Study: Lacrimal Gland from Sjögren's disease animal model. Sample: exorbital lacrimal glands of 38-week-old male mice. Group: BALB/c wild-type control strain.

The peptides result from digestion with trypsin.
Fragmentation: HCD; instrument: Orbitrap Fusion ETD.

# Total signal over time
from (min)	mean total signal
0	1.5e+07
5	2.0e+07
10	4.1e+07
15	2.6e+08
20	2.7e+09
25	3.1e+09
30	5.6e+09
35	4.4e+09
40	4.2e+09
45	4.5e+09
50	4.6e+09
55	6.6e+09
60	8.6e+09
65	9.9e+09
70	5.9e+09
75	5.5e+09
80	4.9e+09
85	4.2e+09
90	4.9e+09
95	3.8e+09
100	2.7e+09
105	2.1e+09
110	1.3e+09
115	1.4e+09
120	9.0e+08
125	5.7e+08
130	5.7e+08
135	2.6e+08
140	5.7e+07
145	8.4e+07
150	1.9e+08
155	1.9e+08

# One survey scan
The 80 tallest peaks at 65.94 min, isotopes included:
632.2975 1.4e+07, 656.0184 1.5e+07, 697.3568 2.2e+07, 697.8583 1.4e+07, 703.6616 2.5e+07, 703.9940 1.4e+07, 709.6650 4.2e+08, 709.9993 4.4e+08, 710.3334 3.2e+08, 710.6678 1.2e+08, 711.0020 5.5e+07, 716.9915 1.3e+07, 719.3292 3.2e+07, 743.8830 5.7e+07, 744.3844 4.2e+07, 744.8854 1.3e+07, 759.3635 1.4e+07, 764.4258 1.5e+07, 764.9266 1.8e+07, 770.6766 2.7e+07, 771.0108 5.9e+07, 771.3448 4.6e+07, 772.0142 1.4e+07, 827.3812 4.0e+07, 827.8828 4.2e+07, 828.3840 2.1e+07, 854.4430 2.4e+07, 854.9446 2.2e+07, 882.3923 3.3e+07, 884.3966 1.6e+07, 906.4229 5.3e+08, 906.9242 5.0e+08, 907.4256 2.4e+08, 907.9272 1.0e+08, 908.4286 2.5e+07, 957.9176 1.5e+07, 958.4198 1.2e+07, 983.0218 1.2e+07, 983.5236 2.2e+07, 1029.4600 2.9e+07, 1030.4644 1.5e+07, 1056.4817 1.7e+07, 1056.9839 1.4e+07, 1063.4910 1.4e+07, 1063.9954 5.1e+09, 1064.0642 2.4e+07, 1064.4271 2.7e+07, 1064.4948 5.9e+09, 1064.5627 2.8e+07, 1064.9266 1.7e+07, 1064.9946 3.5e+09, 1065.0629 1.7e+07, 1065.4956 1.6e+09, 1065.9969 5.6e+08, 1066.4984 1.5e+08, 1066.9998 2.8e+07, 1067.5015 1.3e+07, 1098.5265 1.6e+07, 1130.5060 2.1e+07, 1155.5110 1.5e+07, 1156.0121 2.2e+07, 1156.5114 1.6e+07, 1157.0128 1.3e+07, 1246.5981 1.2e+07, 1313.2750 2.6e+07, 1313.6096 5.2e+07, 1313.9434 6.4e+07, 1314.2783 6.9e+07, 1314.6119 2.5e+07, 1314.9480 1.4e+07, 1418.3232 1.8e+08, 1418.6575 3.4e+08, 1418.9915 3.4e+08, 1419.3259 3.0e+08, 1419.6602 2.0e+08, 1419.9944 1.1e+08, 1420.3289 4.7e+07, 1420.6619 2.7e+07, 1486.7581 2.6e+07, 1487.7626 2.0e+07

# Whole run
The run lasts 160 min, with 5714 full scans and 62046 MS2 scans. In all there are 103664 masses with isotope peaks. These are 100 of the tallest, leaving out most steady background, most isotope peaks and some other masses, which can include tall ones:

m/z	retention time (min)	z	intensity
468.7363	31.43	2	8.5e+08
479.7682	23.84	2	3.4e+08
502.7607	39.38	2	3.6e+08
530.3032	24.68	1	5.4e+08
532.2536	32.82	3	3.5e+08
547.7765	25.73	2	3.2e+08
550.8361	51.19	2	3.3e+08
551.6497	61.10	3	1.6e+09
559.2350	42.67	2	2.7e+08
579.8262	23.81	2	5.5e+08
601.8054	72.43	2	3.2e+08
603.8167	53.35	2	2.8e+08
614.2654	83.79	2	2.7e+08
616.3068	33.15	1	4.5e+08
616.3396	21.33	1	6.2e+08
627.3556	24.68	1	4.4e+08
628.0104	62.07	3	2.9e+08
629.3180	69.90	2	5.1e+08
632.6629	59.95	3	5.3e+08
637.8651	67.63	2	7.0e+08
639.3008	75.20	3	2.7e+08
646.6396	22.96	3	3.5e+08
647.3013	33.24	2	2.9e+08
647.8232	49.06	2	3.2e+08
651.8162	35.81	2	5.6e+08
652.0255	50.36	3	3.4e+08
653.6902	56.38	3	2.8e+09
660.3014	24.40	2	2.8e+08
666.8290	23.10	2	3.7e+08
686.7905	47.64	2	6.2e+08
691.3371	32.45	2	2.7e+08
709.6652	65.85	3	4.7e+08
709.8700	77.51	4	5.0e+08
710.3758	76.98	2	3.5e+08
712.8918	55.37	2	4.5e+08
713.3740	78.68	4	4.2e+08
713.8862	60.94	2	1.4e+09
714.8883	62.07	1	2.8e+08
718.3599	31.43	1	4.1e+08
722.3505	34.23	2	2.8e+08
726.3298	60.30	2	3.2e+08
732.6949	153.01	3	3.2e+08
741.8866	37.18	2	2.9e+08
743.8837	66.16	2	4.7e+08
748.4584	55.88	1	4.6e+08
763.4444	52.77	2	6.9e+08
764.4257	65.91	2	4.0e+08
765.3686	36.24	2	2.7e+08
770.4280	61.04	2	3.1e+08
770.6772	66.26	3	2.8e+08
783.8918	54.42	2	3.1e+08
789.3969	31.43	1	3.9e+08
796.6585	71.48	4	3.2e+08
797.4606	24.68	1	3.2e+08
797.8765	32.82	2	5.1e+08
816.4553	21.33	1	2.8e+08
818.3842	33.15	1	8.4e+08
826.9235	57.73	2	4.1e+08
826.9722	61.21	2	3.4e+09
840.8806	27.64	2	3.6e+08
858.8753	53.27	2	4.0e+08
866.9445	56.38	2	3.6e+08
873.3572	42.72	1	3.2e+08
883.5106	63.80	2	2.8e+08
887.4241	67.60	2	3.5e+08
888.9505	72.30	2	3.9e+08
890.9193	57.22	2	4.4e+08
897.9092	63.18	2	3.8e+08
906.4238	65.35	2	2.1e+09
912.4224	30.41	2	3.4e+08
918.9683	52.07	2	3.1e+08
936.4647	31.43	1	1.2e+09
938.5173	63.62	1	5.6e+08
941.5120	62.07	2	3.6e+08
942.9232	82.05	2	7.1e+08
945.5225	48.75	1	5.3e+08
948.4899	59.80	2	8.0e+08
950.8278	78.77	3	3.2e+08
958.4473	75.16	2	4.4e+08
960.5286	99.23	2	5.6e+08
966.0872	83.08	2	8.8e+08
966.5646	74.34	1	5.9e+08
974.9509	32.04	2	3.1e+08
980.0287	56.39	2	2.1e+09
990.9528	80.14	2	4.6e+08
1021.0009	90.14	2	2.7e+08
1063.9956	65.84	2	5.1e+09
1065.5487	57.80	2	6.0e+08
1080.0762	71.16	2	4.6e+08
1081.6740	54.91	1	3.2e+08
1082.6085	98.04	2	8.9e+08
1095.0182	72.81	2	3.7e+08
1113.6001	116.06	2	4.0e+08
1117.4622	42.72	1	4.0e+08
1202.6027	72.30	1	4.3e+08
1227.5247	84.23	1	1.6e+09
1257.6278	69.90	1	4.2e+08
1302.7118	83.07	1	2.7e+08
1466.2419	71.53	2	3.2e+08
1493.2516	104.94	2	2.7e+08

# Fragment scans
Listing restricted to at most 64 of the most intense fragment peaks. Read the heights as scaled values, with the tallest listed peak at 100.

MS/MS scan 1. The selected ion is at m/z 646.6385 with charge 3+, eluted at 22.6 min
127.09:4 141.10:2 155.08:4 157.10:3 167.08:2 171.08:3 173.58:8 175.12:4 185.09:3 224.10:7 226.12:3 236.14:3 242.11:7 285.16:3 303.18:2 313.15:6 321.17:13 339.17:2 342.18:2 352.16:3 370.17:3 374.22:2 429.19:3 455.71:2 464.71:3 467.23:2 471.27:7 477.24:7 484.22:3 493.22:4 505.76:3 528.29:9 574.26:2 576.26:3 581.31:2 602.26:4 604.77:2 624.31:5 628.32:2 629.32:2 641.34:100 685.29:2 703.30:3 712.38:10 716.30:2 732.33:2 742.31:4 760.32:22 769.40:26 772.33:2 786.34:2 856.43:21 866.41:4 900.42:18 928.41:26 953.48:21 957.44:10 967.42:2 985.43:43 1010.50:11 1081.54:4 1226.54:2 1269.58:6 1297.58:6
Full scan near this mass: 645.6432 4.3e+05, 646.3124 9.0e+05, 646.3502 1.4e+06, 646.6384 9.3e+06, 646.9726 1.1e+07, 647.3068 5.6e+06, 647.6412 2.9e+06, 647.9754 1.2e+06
Hits: {"SGDRGETGPAGPSGAP(+15.99)GPAGAR": "90%"}
Fragment assignments:
127.09: int(GP-CO)
155.08: int(GP)
157.10: int(PS-CO)
167.08: int(PS-H2O)
171.08: int(P(+15.99)G)
175.12: y1
185.09: int(PS)
224.10: int(GPS-H2O)
226.12: int(GPA)
236.14: y5++
242.11: int(GPS)
303.18: y3
313.15: int(AGPS)
321.17: y7++
339.17: int(AP(+15.99)GP)
374.22: y4
429.19: b9++
455.71: b10-H2O++
464.71: b10++
467.23: int(PAGPSG)
471.27: y5
477.24: y11++
484.22: b11-H2O++
493.22: b11++
505.76: y12++
528.29: y6
574.26: a6
576.26: b13-H2O++
602.26: b6
604.77: b14-H2O++
624.31: y7-NH3
641.34: y7
685.29: b7-H2O
703.30: b7
712.38: y8
732.33: a8
742.31: b8-H2O
760.32: b8
769.40: y9
856.43: y10
900.42: a10
928.41: b10
953.48: y11
957.44: a11
967.42: b11-H2O
985.43: b11
1010.50: y12
1081.54: y13
1226.54: b14
1269.58: a15
1297.58: b15

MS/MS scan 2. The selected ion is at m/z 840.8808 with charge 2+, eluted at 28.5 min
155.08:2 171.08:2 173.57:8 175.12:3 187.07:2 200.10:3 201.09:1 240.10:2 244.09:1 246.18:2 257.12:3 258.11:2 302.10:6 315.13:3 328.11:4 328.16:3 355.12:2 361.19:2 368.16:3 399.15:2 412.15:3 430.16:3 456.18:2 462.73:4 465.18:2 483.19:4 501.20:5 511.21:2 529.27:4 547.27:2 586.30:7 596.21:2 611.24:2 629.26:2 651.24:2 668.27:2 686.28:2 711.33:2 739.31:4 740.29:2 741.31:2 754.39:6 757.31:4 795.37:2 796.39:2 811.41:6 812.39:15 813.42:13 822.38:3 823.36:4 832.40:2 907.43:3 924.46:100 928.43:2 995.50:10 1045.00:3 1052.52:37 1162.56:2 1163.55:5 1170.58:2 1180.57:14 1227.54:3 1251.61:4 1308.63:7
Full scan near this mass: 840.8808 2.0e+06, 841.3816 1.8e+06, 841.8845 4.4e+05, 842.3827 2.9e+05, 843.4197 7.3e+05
Hits: {"DGEAGAQGAP(+15.99)GPAGPAGER": "90%"}
Fragment assignments:
155.08: int(GP)
171.08: int(P(+15.99)G)
175.12: y1
187.07: int(GE)
200.10: int(AQ)
201.09: int(EA)
240.10: int(GEA-H2O)
257.12: int(GAQ)
258.11: int(GEA)
302.10: b3
315.13: int(GEAG)
328.16: int(AGAQ)
355.12: b4-H2O
361.19: y3
412.15: b5-H2O
430.16: b5
462.73: y10++
483.19: b6-H2O
501.20: b6
529.27: y5
586.30: y6
611.24: b7-H2O
629.26: b7
668.27: b8-H2O
686.28: b8
739.31: b9-H2O
740.29: b9-NH3
754.39: y8
757.31: b9
811.41: y9
907.43: y10-NH3
924.46: y10
995.50: y11
1052.52: y12
1162.56: y13-H2O
1163.55: y13-NH3
1180.57: y13
1251.61: y14
1308.63: y15

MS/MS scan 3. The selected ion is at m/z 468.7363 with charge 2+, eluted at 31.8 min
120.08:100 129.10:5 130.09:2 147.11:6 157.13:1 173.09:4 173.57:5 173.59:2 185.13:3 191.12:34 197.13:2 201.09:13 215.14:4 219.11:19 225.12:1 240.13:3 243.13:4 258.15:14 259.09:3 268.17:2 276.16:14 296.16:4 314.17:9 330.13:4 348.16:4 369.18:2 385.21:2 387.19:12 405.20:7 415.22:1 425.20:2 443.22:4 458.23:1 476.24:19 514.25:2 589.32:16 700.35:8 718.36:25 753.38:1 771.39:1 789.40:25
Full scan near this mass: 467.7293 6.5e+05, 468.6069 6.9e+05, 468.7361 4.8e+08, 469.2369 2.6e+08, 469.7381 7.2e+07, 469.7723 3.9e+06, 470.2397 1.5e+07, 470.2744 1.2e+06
Hits: {"FAELAEEK": "99%"}
Fragment assignments:
120.08: imm(F)
129.10: y1-H2O
130.09: y1-NH3
147.11: y1
157.13: int(LA-CO)
173.09: int(AE-CO)
185.13: int(LA)
191.12: a2
201.09: int(AE)
215.14: int(EL-CO)
219.11: b2
225.12: int(EL-H2O)
243.13: int(EL)
258.15: y2-H2O
259.09: int(EE)
276.16: y2
296.16: int(AEL-H2O)
314.17: int(AEL)
330.13: int(AEE)
348.16: b3
385.21: int(AELA)
387.19: y3-H2O
405.20: y3
443.22: int(ELAE)
458.23: y4-H2O
476.24: y4
589.32: y5
700.35: y6-H2O
718.36: y6
771.39: y7-H2O
789.40: y7

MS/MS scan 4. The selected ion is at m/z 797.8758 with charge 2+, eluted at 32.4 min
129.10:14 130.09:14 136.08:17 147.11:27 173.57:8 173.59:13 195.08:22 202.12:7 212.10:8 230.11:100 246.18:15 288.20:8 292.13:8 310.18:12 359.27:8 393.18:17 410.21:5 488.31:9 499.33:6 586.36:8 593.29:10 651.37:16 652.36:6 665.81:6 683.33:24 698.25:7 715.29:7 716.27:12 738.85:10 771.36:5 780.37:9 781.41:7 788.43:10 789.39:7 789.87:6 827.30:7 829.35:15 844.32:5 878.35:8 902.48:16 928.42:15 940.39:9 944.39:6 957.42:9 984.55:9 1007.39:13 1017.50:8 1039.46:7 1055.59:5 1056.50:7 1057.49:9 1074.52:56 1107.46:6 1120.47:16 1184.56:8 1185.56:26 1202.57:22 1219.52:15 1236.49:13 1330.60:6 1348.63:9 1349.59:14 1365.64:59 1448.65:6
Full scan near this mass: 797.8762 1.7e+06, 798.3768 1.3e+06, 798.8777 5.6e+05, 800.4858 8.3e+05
Hits: {"TQYQGDNHYELVK": "99%"}
Fragment assignments:
129.10: y1-H2O
130.09: y1-NH3
136.08: imm(Y)
147.11: y1
202.12: a2
212.10: b2-H2O
230.11: b2
246.18: y2
292.13: int(QY)
359.27: y3
393.18: b3
488.31: y4
593.29: y10-NH3++
651.37: y5
683.33: y11++
738.85: y12-NH3++
788.43: y6
902.48: y7
944.39: b8
1017.50: y8
1057.49: y9-NH3
1074.52: y9
1107.46: b9
1185.56: y10-NH3
1202.57: y10
1236.49: b10
1348.63: y11-NH3
1365.64: y11
1448.65: b12

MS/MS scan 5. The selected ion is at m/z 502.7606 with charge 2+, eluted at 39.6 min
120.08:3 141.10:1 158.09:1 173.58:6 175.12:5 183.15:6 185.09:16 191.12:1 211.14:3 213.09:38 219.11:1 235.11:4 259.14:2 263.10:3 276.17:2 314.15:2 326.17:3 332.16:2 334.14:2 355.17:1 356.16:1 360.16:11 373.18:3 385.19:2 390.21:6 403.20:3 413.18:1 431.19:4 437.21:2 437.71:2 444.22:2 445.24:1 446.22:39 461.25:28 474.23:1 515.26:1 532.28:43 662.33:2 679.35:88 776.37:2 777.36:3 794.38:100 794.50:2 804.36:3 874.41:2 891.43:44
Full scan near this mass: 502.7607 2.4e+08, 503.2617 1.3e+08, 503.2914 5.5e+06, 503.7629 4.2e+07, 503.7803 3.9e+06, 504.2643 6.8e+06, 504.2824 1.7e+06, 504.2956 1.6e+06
Hits: {"IPDFAANTR": "99%"}
Fragment assignments:
120.08: imm(F)
158.09: y1-NH3
175.12: y1
183.15: a2
185.09: int(PD-CO)
191.12: int(FA-CO)
211.14: b2
213.09: int(PD)
219.11: int(FA)
235.11: int(DF-CO)
259.14: y2-NH3
263.10: int(DF)
276.17: y2
326.17: b3
334.14: int(DFA)
360.16: int(PDF)
373.18: y3-NH3
390.21: y3
431.19: int(PDFA)
437.21: y8-H2O++
444.22: y4-NH3
446.22: y8++
461.25: y4
515.26: y5-NH3
532.28: y5
662.33: y6-NH3
679.35: y6
776.37: y7-H2O
777.36: y7-NH3
794.38: y7
874.41: y8-NH3
891.43: y8

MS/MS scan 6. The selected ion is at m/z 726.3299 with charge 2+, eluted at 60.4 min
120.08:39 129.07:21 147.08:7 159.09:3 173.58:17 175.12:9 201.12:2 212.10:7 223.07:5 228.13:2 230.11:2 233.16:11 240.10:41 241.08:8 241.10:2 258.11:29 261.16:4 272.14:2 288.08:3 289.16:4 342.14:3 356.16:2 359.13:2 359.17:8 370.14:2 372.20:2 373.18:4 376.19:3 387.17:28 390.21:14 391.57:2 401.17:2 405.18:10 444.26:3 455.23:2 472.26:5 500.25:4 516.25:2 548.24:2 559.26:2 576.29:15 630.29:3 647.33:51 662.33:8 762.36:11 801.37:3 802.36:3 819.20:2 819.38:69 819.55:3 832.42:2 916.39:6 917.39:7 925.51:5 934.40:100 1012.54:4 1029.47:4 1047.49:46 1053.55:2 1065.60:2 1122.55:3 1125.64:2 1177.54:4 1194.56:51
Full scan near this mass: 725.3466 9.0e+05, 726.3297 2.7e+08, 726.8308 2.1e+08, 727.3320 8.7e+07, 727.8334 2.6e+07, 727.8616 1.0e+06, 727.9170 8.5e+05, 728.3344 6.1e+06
Hits: {"EQFLDGDAWTNR": "99%"}
Fragment assignments:
120.08: imm(F)
159.09: imm(W)
175.12: y1
230.11: a2
233.16: int(FL-CO)
240.10: b2-H2O
241.08: b2-NH3
258.11: b2
261.16: int(FL)
272.14: y2-NH3
288.08: int(DGD)
289.16: y2
359.17: int(AWT)
372.20: y3-H2O
373.18: y3-NH3
387.17: b3-H2O
390.21: y3
405.18: b3
500.25: b4-H2O
559.26: y4-NH3
576.29: y4
647.33: y5
762.36: y6
801.37: y7-H2O
819.38: y7
916.39: y8-H2O
934.40: y8
1029.47: y9-H2O
1047.49: y9
1177.54: y10-NH3
1194.56: y10

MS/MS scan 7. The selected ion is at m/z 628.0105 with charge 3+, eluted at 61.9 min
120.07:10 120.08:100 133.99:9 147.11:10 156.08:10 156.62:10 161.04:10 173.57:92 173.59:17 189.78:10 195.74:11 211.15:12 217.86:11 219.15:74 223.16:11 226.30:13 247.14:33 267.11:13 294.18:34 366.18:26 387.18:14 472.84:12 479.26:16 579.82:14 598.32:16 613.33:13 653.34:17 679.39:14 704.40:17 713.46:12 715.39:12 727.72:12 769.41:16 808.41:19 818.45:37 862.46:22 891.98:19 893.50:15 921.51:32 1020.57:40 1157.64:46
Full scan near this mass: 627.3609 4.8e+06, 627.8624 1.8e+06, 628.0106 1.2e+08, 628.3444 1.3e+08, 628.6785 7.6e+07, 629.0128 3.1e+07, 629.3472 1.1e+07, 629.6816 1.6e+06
Hits: {"VFVEHIHVLENSLAFK": "99%"}
Fragment assignments:
120.08: imm(F)
147.11: y1
219.15: a2
247.14: b2
267.11: int(EH)
294.18: y2
366.18: int(VEH)
679.39: y6
704.40: y12++
808.41: y7
818.45: y14++
862.46: b7
891.98: y15++
921.51: y8
1020.57: y9
1157.64: y10

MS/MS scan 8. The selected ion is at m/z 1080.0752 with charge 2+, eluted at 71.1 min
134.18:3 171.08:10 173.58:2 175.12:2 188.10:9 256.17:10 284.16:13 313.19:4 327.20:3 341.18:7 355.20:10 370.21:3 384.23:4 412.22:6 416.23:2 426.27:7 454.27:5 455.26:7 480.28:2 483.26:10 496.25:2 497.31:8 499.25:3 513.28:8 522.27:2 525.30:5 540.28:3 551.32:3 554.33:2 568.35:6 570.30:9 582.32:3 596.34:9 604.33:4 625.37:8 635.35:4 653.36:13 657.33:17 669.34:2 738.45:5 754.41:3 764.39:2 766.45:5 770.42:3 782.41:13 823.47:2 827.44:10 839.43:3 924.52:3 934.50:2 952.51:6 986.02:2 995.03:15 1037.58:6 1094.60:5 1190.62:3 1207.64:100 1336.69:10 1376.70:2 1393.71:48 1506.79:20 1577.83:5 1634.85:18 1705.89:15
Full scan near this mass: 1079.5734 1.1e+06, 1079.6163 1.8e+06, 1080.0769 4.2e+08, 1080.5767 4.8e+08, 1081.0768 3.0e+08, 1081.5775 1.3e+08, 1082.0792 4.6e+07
Hits: {"GLP(+15.99)GIAGALGEP(+15.99)GPLGISGPP(+15.99)GAR": "75%"}
Fragment assignments:
171.08: int(P(+15.99)G)
175.12: y1
256.17: a3
284.16: b3
313.19: a4
341.18: b4
355.20: int(P(+15.99)GIA)
412.22: int(P(+15.99)GIAG)
416.23: y4
426.27: a5
454.27: b5
483.26: int(P(+15.99)GIAGA)
496.25: y5-NH3
497.31: a6
513.28: y5
525.30: b6
554.33: a7
570.30: y6
582.32: b7
604.33: y13++
625.37: a8
635.35: b8-H2O
653.36: b8
657.33: y7
738.45: a9
766.45: b9
770.42: y8
823.47: b10
827.44: y9
924.52: a11
934.50: b11-H2O
952.51: b11
986.02: y22-H2O++
995.03: y22++
1037.58: y11
1094.60: y12
1190.62: y13-NH3
1207.64: y13
1336.69: y14
1393.71: y15
1506.79: y16
1577.83: y17
1634.85: y18
1705.89: y19

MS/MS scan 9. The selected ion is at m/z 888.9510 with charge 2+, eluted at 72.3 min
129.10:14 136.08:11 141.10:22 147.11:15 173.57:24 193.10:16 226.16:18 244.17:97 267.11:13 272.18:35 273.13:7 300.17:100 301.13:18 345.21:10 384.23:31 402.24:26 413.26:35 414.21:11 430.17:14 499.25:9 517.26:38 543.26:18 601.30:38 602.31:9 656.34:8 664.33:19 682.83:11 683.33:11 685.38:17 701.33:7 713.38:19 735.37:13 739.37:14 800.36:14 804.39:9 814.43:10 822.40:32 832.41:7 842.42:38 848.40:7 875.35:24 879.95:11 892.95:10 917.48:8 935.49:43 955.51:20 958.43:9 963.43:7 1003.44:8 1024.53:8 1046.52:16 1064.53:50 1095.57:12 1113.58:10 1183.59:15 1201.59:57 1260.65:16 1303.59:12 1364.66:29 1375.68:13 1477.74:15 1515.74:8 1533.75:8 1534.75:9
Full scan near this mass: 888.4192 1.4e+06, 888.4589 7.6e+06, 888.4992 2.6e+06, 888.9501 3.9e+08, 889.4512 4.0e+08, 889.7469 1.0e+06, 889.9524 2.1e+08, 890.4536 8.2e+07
Hits: {"LWLYHELSAFN(+0.98)GTPK": "99%"}
Fragment assignments:
129.10: y1-H2O
136.08: imm(Y)
147.11: y1
226.16: y2-H2O
244.17: y2
267.11: int(HE)
272.18: a2
273.13: int(YH-CO)
300.17: b2
301.13: int(YH)
345.21: y3
384.23: y4-H2O
402.24: y4
413.26: b3
414.21: int(LYH)
430.17: int(YHE)
499.25: y5-H2O
517.26: y5
543.26: int(LYHE)
601.30: y11++
664.33: y6
682.83: y12++
683.33: y12++ M+1
713.38: b5
735.37: y7
739.37: y13++
804.39: y8-H2O
814.43: a6
822.40: y8
832.41: y14++
842.42: b6
879.95: precursor-H2O++
917.48: y9-H2O
935.49: y9
955.51: b7
1024.53: b8-H2O
1046.52: y10-H2O
1064.53: y10
1095.57: b9-H2O
1113.58: b9
1183.59: y11-H2O
1201.59: y11
1260.65: b10
1364.66: y12
1375.68: b11
1477.74: y13
1515.74: b13-H2O
1533.75: b13
1534.75: b13 M+1

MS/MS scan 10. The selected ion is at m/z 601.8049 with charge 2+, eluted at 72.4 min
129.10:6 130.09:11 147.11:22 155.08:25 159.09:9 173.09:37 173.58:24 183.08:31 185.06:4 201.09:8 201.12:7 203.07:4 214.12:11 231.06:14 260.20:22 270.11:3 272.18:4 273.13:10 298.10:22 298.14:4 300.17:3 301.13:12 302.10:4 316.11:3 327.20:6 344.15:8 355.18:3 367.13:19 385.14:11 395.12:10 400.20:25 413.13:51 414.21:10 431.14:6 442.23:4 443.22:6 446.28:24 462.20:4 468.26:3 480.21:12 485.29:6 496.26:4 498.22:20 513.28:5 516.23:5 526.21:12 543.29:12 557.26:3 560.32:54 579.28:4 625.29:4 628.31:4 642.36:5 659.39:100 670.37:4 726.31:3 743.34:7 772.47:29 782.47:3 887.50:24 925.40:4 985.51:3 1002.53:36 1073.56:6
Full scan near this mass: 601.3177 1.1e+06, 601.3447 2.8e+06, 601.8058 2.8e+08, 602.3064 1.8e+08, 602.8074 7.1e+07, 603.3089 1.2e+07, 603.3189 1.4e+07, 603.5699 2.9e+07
Hits: {"EADDIVNWLK": "99%"}
Fragment assignments:
129.10: y1-H2O
130.09: y1-NH3
147.11: y1
159.09: imm(W)
173.09: a2
183.08: b2-H2O
201.09: b2
203.07: int(DD-CO)
214.12: int(VN)
231.06: int(DD)
260.20: y2
272.18: int(WL-CO)
273.13: int(NW-CO)
298.10: b3-H2O
300.17: int(WL)
301.13: int(NW)
302.10: int(ADD)
316.11: b3
327.20: int(IVN)
344.15: int(DDI)
400.20: int(VNW)
413.13: b4-H2O
414.21: int(NWL)
431.14: b4
442.23: int(DIVN)
443.22: int(DDIV)
446.28: y3
513.28: int(IVNW)
526.21: b5-H2O
543.29: y4-NH3
560.32: y4
625.29: b6-H2O
642.36: y5-NH3
659.39: y5
772.47: y6
887.50: y7
925.40: b8-H2O
1002.53: y8
1073.56: y9

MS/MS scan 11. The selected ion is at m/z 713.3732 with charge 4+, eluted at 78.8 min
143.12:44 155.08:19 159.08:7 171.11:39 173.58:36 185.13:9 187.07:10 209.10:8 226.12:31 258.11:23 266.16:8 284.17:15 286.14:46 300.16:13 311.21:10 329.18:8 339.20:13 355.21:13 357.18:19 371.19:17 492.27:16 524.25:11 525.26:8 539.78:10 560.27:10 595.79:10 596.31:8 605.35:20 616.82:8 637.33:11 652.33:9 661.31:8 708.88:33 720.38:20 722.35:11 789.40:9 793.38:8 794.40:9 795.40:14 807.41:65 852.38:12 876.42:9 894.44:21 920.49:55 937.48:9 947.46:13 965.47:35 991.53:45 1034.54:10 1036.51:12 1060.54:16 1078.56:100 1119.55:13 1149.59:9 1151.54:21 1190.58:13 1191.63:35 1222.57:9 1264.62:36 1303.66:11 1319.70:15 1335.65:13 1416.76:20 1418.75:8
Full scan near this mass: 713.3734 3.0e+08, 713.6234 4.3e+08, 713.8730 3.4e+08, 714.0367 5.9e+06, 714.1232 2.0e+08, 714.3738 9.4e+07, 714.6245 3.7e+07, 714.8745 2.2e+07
Hits: {"IADALASAAGHLDDLPGALSALSDLHAHK": "99%"}
Fragment assignments:
155.08: int(PG)
159.08: int(AS)
185.13: b2
187.07: int(AD)
209.10: int(HA)
226.12: int(PGA)
258.11: int(ADA)
266.16: y2-H2O
284.17: y2
300.16: b3
329.18: int(GALS)
339.20: int(LPGA)
355.21: y3
371.19: b4
492.27: y4
539.78: y10++
605.35: y5
708.88: y14++
720.38: y6
789.40: y7-H2O
807.41: y7
920.49: y8
991.53: y9
1060.54: y10-H2O
1078.56: y10
1319.70: y13
1416.76: y14

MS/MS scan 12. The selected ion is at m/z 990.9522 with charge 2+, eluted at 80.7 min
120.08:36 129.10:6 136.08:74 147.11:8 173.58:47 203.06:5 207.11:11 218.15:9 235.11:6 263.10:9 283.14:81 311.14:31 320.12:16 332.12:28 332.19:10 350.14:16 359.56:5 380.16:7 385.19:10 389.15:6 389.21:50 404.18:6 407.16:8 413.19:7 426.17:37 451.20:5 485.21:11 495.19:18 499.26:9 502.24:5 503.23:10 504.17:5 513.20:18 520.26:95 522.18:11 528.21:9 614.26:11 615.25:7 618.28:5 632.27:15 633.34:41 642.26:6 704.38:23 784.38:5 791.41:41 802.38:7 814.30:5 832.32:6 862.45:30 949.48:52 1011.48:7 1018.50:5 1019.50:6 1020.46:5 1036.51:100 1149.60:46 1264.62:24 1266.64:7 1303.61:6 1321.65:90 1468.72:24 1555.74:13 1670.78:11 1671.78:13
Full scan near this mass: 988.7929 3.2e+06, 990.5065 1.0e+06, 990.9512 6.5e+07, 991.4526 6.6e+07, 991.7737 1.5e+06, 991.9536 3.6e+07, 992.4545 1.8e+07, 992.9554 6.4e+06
Hits: {"YFDSFGDLSSASAIMGNAK": "99%"}
Fragment assignments:
120.08: imm(F)
129.10: y1-H2O
136.08: imm(Y)
147.11: y1
203.06: int(DS)
207.11: int(SF-CO)
218.15: y2
235.11: int(SF)
263.10: int(FD)
283.14: a2
311.14: b2
320.12: int(FGD)
332.12: int(FDS-H2O)
332.19: y3
350.14: int(FDS)
389.21: y4
407.16: int(DSFG)
426.17: b3
485.21: a4
495.19: b4-H2O
503.23: y5-NH3
513.20: b4
520.26: y5
633.34: y6
642.26: b5-H2O
704.38: y7
791.41: y8
814.30: b7-H2O
832.32: b7
862.45: y9
949.48: y10
1018.50: y11-H2O
1019.50: y11-H2O M+1
1036.51: y11
1149.60: y12
1264.62: y13
1321.65: y14
1468.72: y15
1555.74: y16
1670.78: y17
1671.78: y17 M+1

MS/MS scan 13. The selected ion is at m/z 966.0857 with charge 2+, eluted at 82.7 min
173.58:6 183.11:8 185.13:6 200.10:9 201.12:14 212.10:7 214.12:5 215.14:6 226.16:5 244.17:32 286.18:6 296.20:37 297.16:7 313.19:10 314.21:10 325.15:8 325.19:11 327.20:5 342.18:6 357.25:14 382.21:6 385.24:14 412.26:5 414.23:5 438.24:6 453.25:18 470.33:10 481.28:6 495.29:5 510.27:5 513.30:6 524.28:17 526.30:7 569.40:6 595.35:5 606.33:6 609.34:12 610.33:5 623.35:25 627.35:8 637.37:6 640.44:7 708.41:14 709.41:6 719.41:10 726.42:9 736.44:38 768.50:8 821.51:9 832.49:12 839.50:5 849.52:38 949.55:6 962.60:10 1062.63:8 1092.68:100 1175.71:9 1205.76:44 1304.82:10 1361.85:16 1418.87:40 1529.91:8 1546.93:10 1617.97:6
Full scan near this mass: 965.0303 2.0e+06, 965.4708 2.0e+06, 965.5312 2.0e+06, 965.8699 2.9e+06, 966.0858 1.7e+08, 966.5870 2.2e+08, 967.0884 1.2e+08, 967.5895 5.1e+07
Hits: {"VTIAQGGVLPNIQAVLLPK": "99%"}
Fragment assignments:
183.11: b2-H2O
185.13: int(IA)
200.10: int(AQ)
201.12: b2
212.10: int(PN)
214.12: int(GGV)
215.14: int(TI)
226.16: y2-H2O
244.17: y2
286.18: int(TIA)
296.20: b3-H2O
313.19: int(IAQ)
314.21: b3
325.19: int(LPN)
327.20: int(GGVL)
342.18: int(QGGV)
357.25: y3
385.24: b4
412.26: int(IQAV)
414.23: int(TIAQ)
453.25: int(PNIQ)
470.33: y4
495.29: b5-H2O
513.30: b5
524.28: int(PNIQA)
569.40: y5
609.34: b7-H2O
623.35: int(PNIQAV)
627.35: b7
640.44: y6
726.42: b8
768.50: y7
839.50: b9
1092.68: y10
1205.76: y11
1304.82: y12
1361.85: y13
1418.87: y14
1529.91: y15-NH3
1546.93: y15
1617.97: y16

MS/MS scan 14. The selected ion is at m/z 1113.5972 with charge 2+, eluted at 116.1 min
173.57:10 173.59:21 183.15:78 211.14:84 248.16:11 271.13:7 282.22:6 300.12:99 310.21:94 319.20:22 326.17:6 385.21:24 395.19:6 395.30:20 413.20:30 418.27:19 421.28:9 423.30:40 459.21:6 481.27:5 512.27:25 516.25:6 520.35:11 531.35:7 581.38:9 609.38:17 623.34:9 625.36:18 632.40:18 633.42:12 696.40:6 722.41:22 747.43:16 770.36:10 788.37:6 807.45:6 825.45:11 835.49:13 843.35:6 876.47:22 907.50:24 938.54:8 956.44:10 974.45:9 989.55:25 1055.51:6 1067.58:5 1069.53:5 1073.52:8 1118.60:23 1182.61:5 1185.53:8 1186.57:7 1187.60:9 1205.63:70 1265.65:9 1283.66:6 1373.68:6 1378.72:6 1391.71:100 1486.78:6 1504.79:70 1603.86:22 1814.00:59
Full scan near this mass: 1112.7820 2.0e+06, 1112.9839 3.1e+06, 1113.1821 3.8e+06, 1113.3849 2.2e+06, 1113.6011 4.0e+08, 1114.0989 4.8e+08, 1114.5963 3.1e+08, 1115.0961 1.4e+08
Hits: {"SDPIPLVIWSEIEDTIVATK": "99%"}
Fragment assignments:
183.15: int(PI-CO)
211.14: int(PI)
248.16: y2
300.12: b3
310.21: int(PLV)
319.20: y3
326.17: int(DPI)
385.21: a4
395.19: b4-H2O
413.20: b4
418.27: y4
421.28: int(PIPL)
423.30: int(IPLV)
459.21: int(SEIE)
516.25: int(IWSE)
520.35: int(PIPLV)
531.35: y5
609.38: int(PLVIW)
623.34: b6
632.40: y6
722.41: b7
747.43: y7
835.49: b8
876.47: y8
907.50: y16++
989.55: y9
1118.60: y10
1205.63: y11
1391.71: y12
1486.78: y13-H2O
1504.79: y13
1603.86: y14
1814.00: y16

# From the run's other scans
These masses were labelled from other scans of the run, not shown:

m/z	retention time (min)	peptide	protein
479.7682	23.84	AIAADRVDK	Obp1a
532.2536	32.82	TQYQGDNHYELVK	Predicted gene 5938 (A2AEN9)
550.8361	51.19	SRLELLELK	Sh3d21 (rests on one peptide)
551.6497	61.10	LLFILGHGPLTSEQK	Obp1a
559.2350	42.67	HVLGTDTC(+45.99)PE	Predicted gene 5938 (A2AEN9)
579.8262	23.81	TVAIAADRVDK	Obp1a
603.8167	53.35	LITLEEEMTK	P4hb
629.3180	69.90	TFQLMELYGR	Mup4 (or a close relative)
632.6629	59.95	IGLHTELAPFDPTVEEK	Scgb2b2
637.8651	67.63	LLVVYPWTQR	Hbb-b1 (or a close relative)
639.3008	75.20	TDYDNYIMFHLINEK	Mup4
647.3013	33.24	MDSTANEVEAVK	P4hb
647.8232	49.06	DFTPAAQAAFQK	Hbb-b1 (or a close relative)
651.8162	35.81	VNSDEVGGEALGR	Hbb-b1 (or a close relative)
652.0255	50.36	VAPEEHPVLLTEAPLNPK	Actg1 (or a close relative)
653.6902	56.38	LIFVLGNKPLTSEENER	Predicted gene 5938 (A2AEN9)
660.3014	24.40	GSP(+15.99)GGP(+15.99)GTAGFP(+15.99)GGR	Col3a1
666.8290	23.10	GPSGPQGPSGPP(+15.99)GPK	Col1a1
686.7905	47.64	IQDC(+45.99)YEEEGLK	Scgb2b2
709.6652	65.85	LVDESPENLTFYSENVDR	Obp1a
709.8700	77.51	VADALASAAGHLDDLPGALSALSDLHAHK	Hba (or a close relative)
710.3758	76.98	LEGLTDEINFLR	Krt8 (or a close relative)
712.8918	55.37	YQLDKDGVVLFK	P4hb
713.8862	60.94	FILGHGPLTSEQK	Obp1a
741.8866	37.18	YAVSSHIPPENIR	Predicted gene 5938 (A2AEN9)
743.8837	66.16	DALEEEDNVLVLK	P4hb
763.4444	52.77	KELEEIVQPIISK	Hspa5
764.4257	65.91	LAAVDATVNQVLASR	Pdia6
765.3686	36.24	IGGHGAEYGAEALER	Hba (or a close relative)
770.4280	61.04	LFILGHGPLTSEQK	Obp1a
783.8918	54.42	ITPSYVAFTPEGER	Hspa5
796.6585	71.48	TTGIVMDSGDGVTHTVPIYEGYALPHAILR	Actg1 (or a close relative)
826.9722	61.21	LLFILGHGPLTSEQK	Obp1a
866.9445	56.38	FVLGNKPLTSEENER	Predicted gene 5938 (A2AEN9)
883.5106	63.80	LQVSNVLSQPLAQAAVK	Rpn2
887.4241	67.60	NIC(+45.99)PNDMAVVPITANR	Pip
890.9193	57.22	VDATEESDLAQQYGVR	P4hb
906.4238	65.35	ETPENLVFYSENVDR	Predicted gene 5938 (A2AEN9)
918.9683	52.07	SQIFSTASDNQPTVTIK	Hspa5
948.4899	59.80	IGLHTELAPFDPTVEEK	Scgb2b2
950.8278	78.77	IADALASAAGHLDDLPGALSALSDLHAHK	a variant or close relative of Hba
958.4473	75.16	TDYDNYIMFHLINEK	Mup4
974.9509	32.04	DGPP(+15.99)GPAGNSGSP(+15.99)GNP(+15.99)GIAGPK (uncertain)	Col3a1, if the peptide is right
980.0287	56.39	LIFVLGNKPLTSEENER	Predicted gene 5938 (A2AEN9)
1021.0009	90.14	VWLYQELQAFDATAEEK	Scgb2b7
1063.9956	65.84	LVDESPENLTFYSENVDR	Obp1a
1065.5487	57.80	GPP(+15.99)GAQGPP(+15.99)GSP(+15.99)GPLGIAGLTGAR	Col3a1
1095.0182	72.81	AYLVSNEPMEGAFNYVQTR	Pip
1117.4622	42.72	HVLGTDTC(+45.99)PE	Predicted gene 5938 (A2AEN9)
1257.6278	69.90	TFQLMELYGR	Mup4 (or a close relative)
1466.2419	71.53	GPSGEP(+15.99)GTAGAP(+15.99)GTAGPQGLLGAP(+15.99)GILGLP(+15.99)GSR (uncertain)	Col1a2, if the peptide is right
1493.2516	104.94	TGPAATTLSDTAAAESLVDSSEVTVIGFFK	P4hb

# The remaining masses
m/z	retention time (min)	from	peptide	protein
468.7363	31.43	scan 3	FAELAEEK	Obp1a
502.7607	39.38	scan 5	IPDFAANTR	Lacrein (Q66VB7)
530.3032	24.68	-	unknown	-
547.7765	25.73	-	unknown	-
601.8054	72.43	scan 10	EADDIVNWLK	P4hb
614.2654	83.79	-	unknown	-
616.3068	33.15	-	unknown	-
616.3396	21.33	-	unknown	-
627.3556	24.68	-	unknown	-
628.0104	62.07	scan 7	VFVEHIHVLENSLAFK	Mup4
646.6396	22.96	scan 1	SGDRGETGPAGPSGAP(+15.99)GPAGAR	Col3a1
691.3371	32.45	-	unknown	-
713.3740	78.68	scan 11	IADALASAAGHLDDLPGALSALSDLHAHK	a variant or close relative of Hba
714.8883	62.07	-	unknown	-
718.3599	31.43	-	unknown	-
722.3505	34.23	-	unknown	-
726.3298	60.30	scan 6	EQFLDGDAWTNR	Calr
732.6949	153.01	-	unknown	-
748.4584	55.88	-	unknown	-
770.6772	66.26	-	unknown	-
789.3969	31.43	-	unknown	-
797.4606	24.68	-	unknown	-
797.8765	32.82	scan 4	TQYQGDNHYELVK	Predicted gene 5938 (A2AEN9)
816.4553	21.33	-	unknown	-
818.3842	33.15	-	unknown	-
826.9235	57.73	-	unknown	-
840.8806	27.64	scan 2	DGEAGAQGAP(+15.99)GPAGPAGER	Col1a1
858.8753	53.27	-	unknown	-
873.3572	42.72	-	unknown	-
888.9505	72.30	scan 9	LWLYHELSAFN(+0.98)GTPK	Scgb2b24
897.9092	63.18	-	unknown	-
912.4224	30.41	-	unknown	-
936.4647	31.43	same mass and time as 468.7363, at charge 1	FAELAEEK	Obp1a
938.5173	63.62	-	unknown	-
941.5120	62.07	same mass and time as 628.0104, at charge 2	VFVEHIHVLENSLAFK	Mup4
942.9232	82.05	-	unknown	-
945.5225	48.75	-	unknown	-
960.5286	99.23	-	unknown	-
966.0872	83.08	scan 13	VTIAQGGVLPNIQAVLLPK	Hist2h2aa1 (or a close relative)
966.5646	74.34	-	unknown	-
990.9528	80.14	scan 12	YFDSFGDLSSASAIMGNAK	Hbb-b1 (or a close relative)
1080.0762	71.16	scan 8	GLP(+15.99)GIAGALGEP(+15.99)GPLGISGPP(+15.99)GAR (uncertain)	Col1a2, if the peptide is right
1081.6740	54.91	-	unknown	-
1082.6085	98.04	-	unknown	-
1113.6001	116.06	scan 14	SDPIPLVIWSEIEDTIVATK	Uncharacterized protein (A0ABJ3HPG1)
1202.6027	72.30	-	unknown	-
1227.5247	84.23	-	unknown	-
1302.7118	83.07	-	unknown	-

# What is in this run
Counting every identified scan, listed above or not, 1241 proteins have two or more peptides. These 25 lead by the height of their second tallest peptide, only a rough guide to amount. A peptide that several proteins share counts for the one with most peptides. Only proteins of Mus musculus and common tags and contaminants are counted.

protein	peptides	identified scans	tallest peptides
Odorant-binding protein 1a (Obp1a, Q9D3H2)	43	276	5.1e+09 3.4e+09 1.4e+09
Predicted gene 5938 (Gm5938, A2AEN9)	27	159	2.8e+09 2.1e+09 5.1e+08
Secretoglobin family 2B member 2 (Scgb2b2, Q6UGQ3)	9	135	8.0e+08 6.2e+08 8.2e+07
Endoplasmic reticulum chaperone BiP (Hspa5, P20029)	48	311	6.9e+08 5.6e+08 3.6e+08
Hemoglobin subunit beta-1 (Hbb-b1, P02088)	33	138	7.0e+08 5.6e+08 4.6e+08
Protein disulfide-isomerase (P4hb, P09103)	71	993	6.5e+08 4.7e+08 4.5e+08
Major urinary protein 4 (Mup4, P11590)	34	865	5.1e+08 4.4e+08 3.2e+08
Hemoglobin subunit alpha (Hba, P01942)	35	219	5.0e+08 4.2e+08 2.7e+08
Collagen alpha-1(I) chain (Col1a1, P11087)	39	134	3.7e+08 3.6e+08 2.3e+08
Prolactin-inducible protein homolog (Pip, P02816)	14	199	3.7e+08 3.5e+08 8.9e+07
Collagen alpha-1(III) chain (Col3a1, P08121)	46	141	6.0e+08 3.5e+08 3.1e+08
Actin, cytoplasmic 2 (Actg1, P63260)	34	303	4.5e+08 3.4e+08 3.2e+08
Collagen alpha-2(I) chain (Col1a2, Q01149)	33	75	4.6e+08 3.2e+08 2.6e+08
Histone H2B type 1-C/E/G (H2bc4, Q6ZWY9) (or a close relative)	7	30	2.7e+08 2.1e+08 5.1e+07
Protein disulfide-isomerase A3 (Pdia3, P27773)	55	164	2.0e+08 1.9e+08 1.8e+08
Keratin, type I cytoskeletal 18 (Krt18, P05784)	33	129	2.4e+08 1.9e+08 1.6e+08
ABPA2 (Scgb1b2, O35176)	10	41	2.0e+08 1.9e+08 5.7e+07
Keratin, type II cytoskeletal 8 (Krt8, P11679)	36	129	3.5e+08 1.7e+08 1.3e+08
Protein disulfide-isomerase A6 (Pdia6, Q922R8)	14	39	4.0e+08 1.7e+08 1.2e+08
Calreticulin (Calr, P14211)	46	344	3.2e+08 1.6e+08 1.1e+08
Lactoperoxidase (Lpo, Q5SW46)	43	260	1.9e+08 1.6e+08 1.5e+08
Long-chain fatty acid transport protein 2 (Slc27a2, O35488)	45	268	5.8e+08 1.4e+08 1.3e+08
Anterior gradient protein 2 homolog (Agr2, O88312)	11	135	1.9e+08 1.4e+08 6.1e+07
Histone H2A type 2-A (Hist2h2aa1, Q6GSS7) (or a close relative)	20	79	8.8e+08 1.4e+08 1.3e+08
Hemoglobin subunit beta-2 (Hbb-b2, P02089)	7	23	1.8e+08 1.4e+08 7.6e+07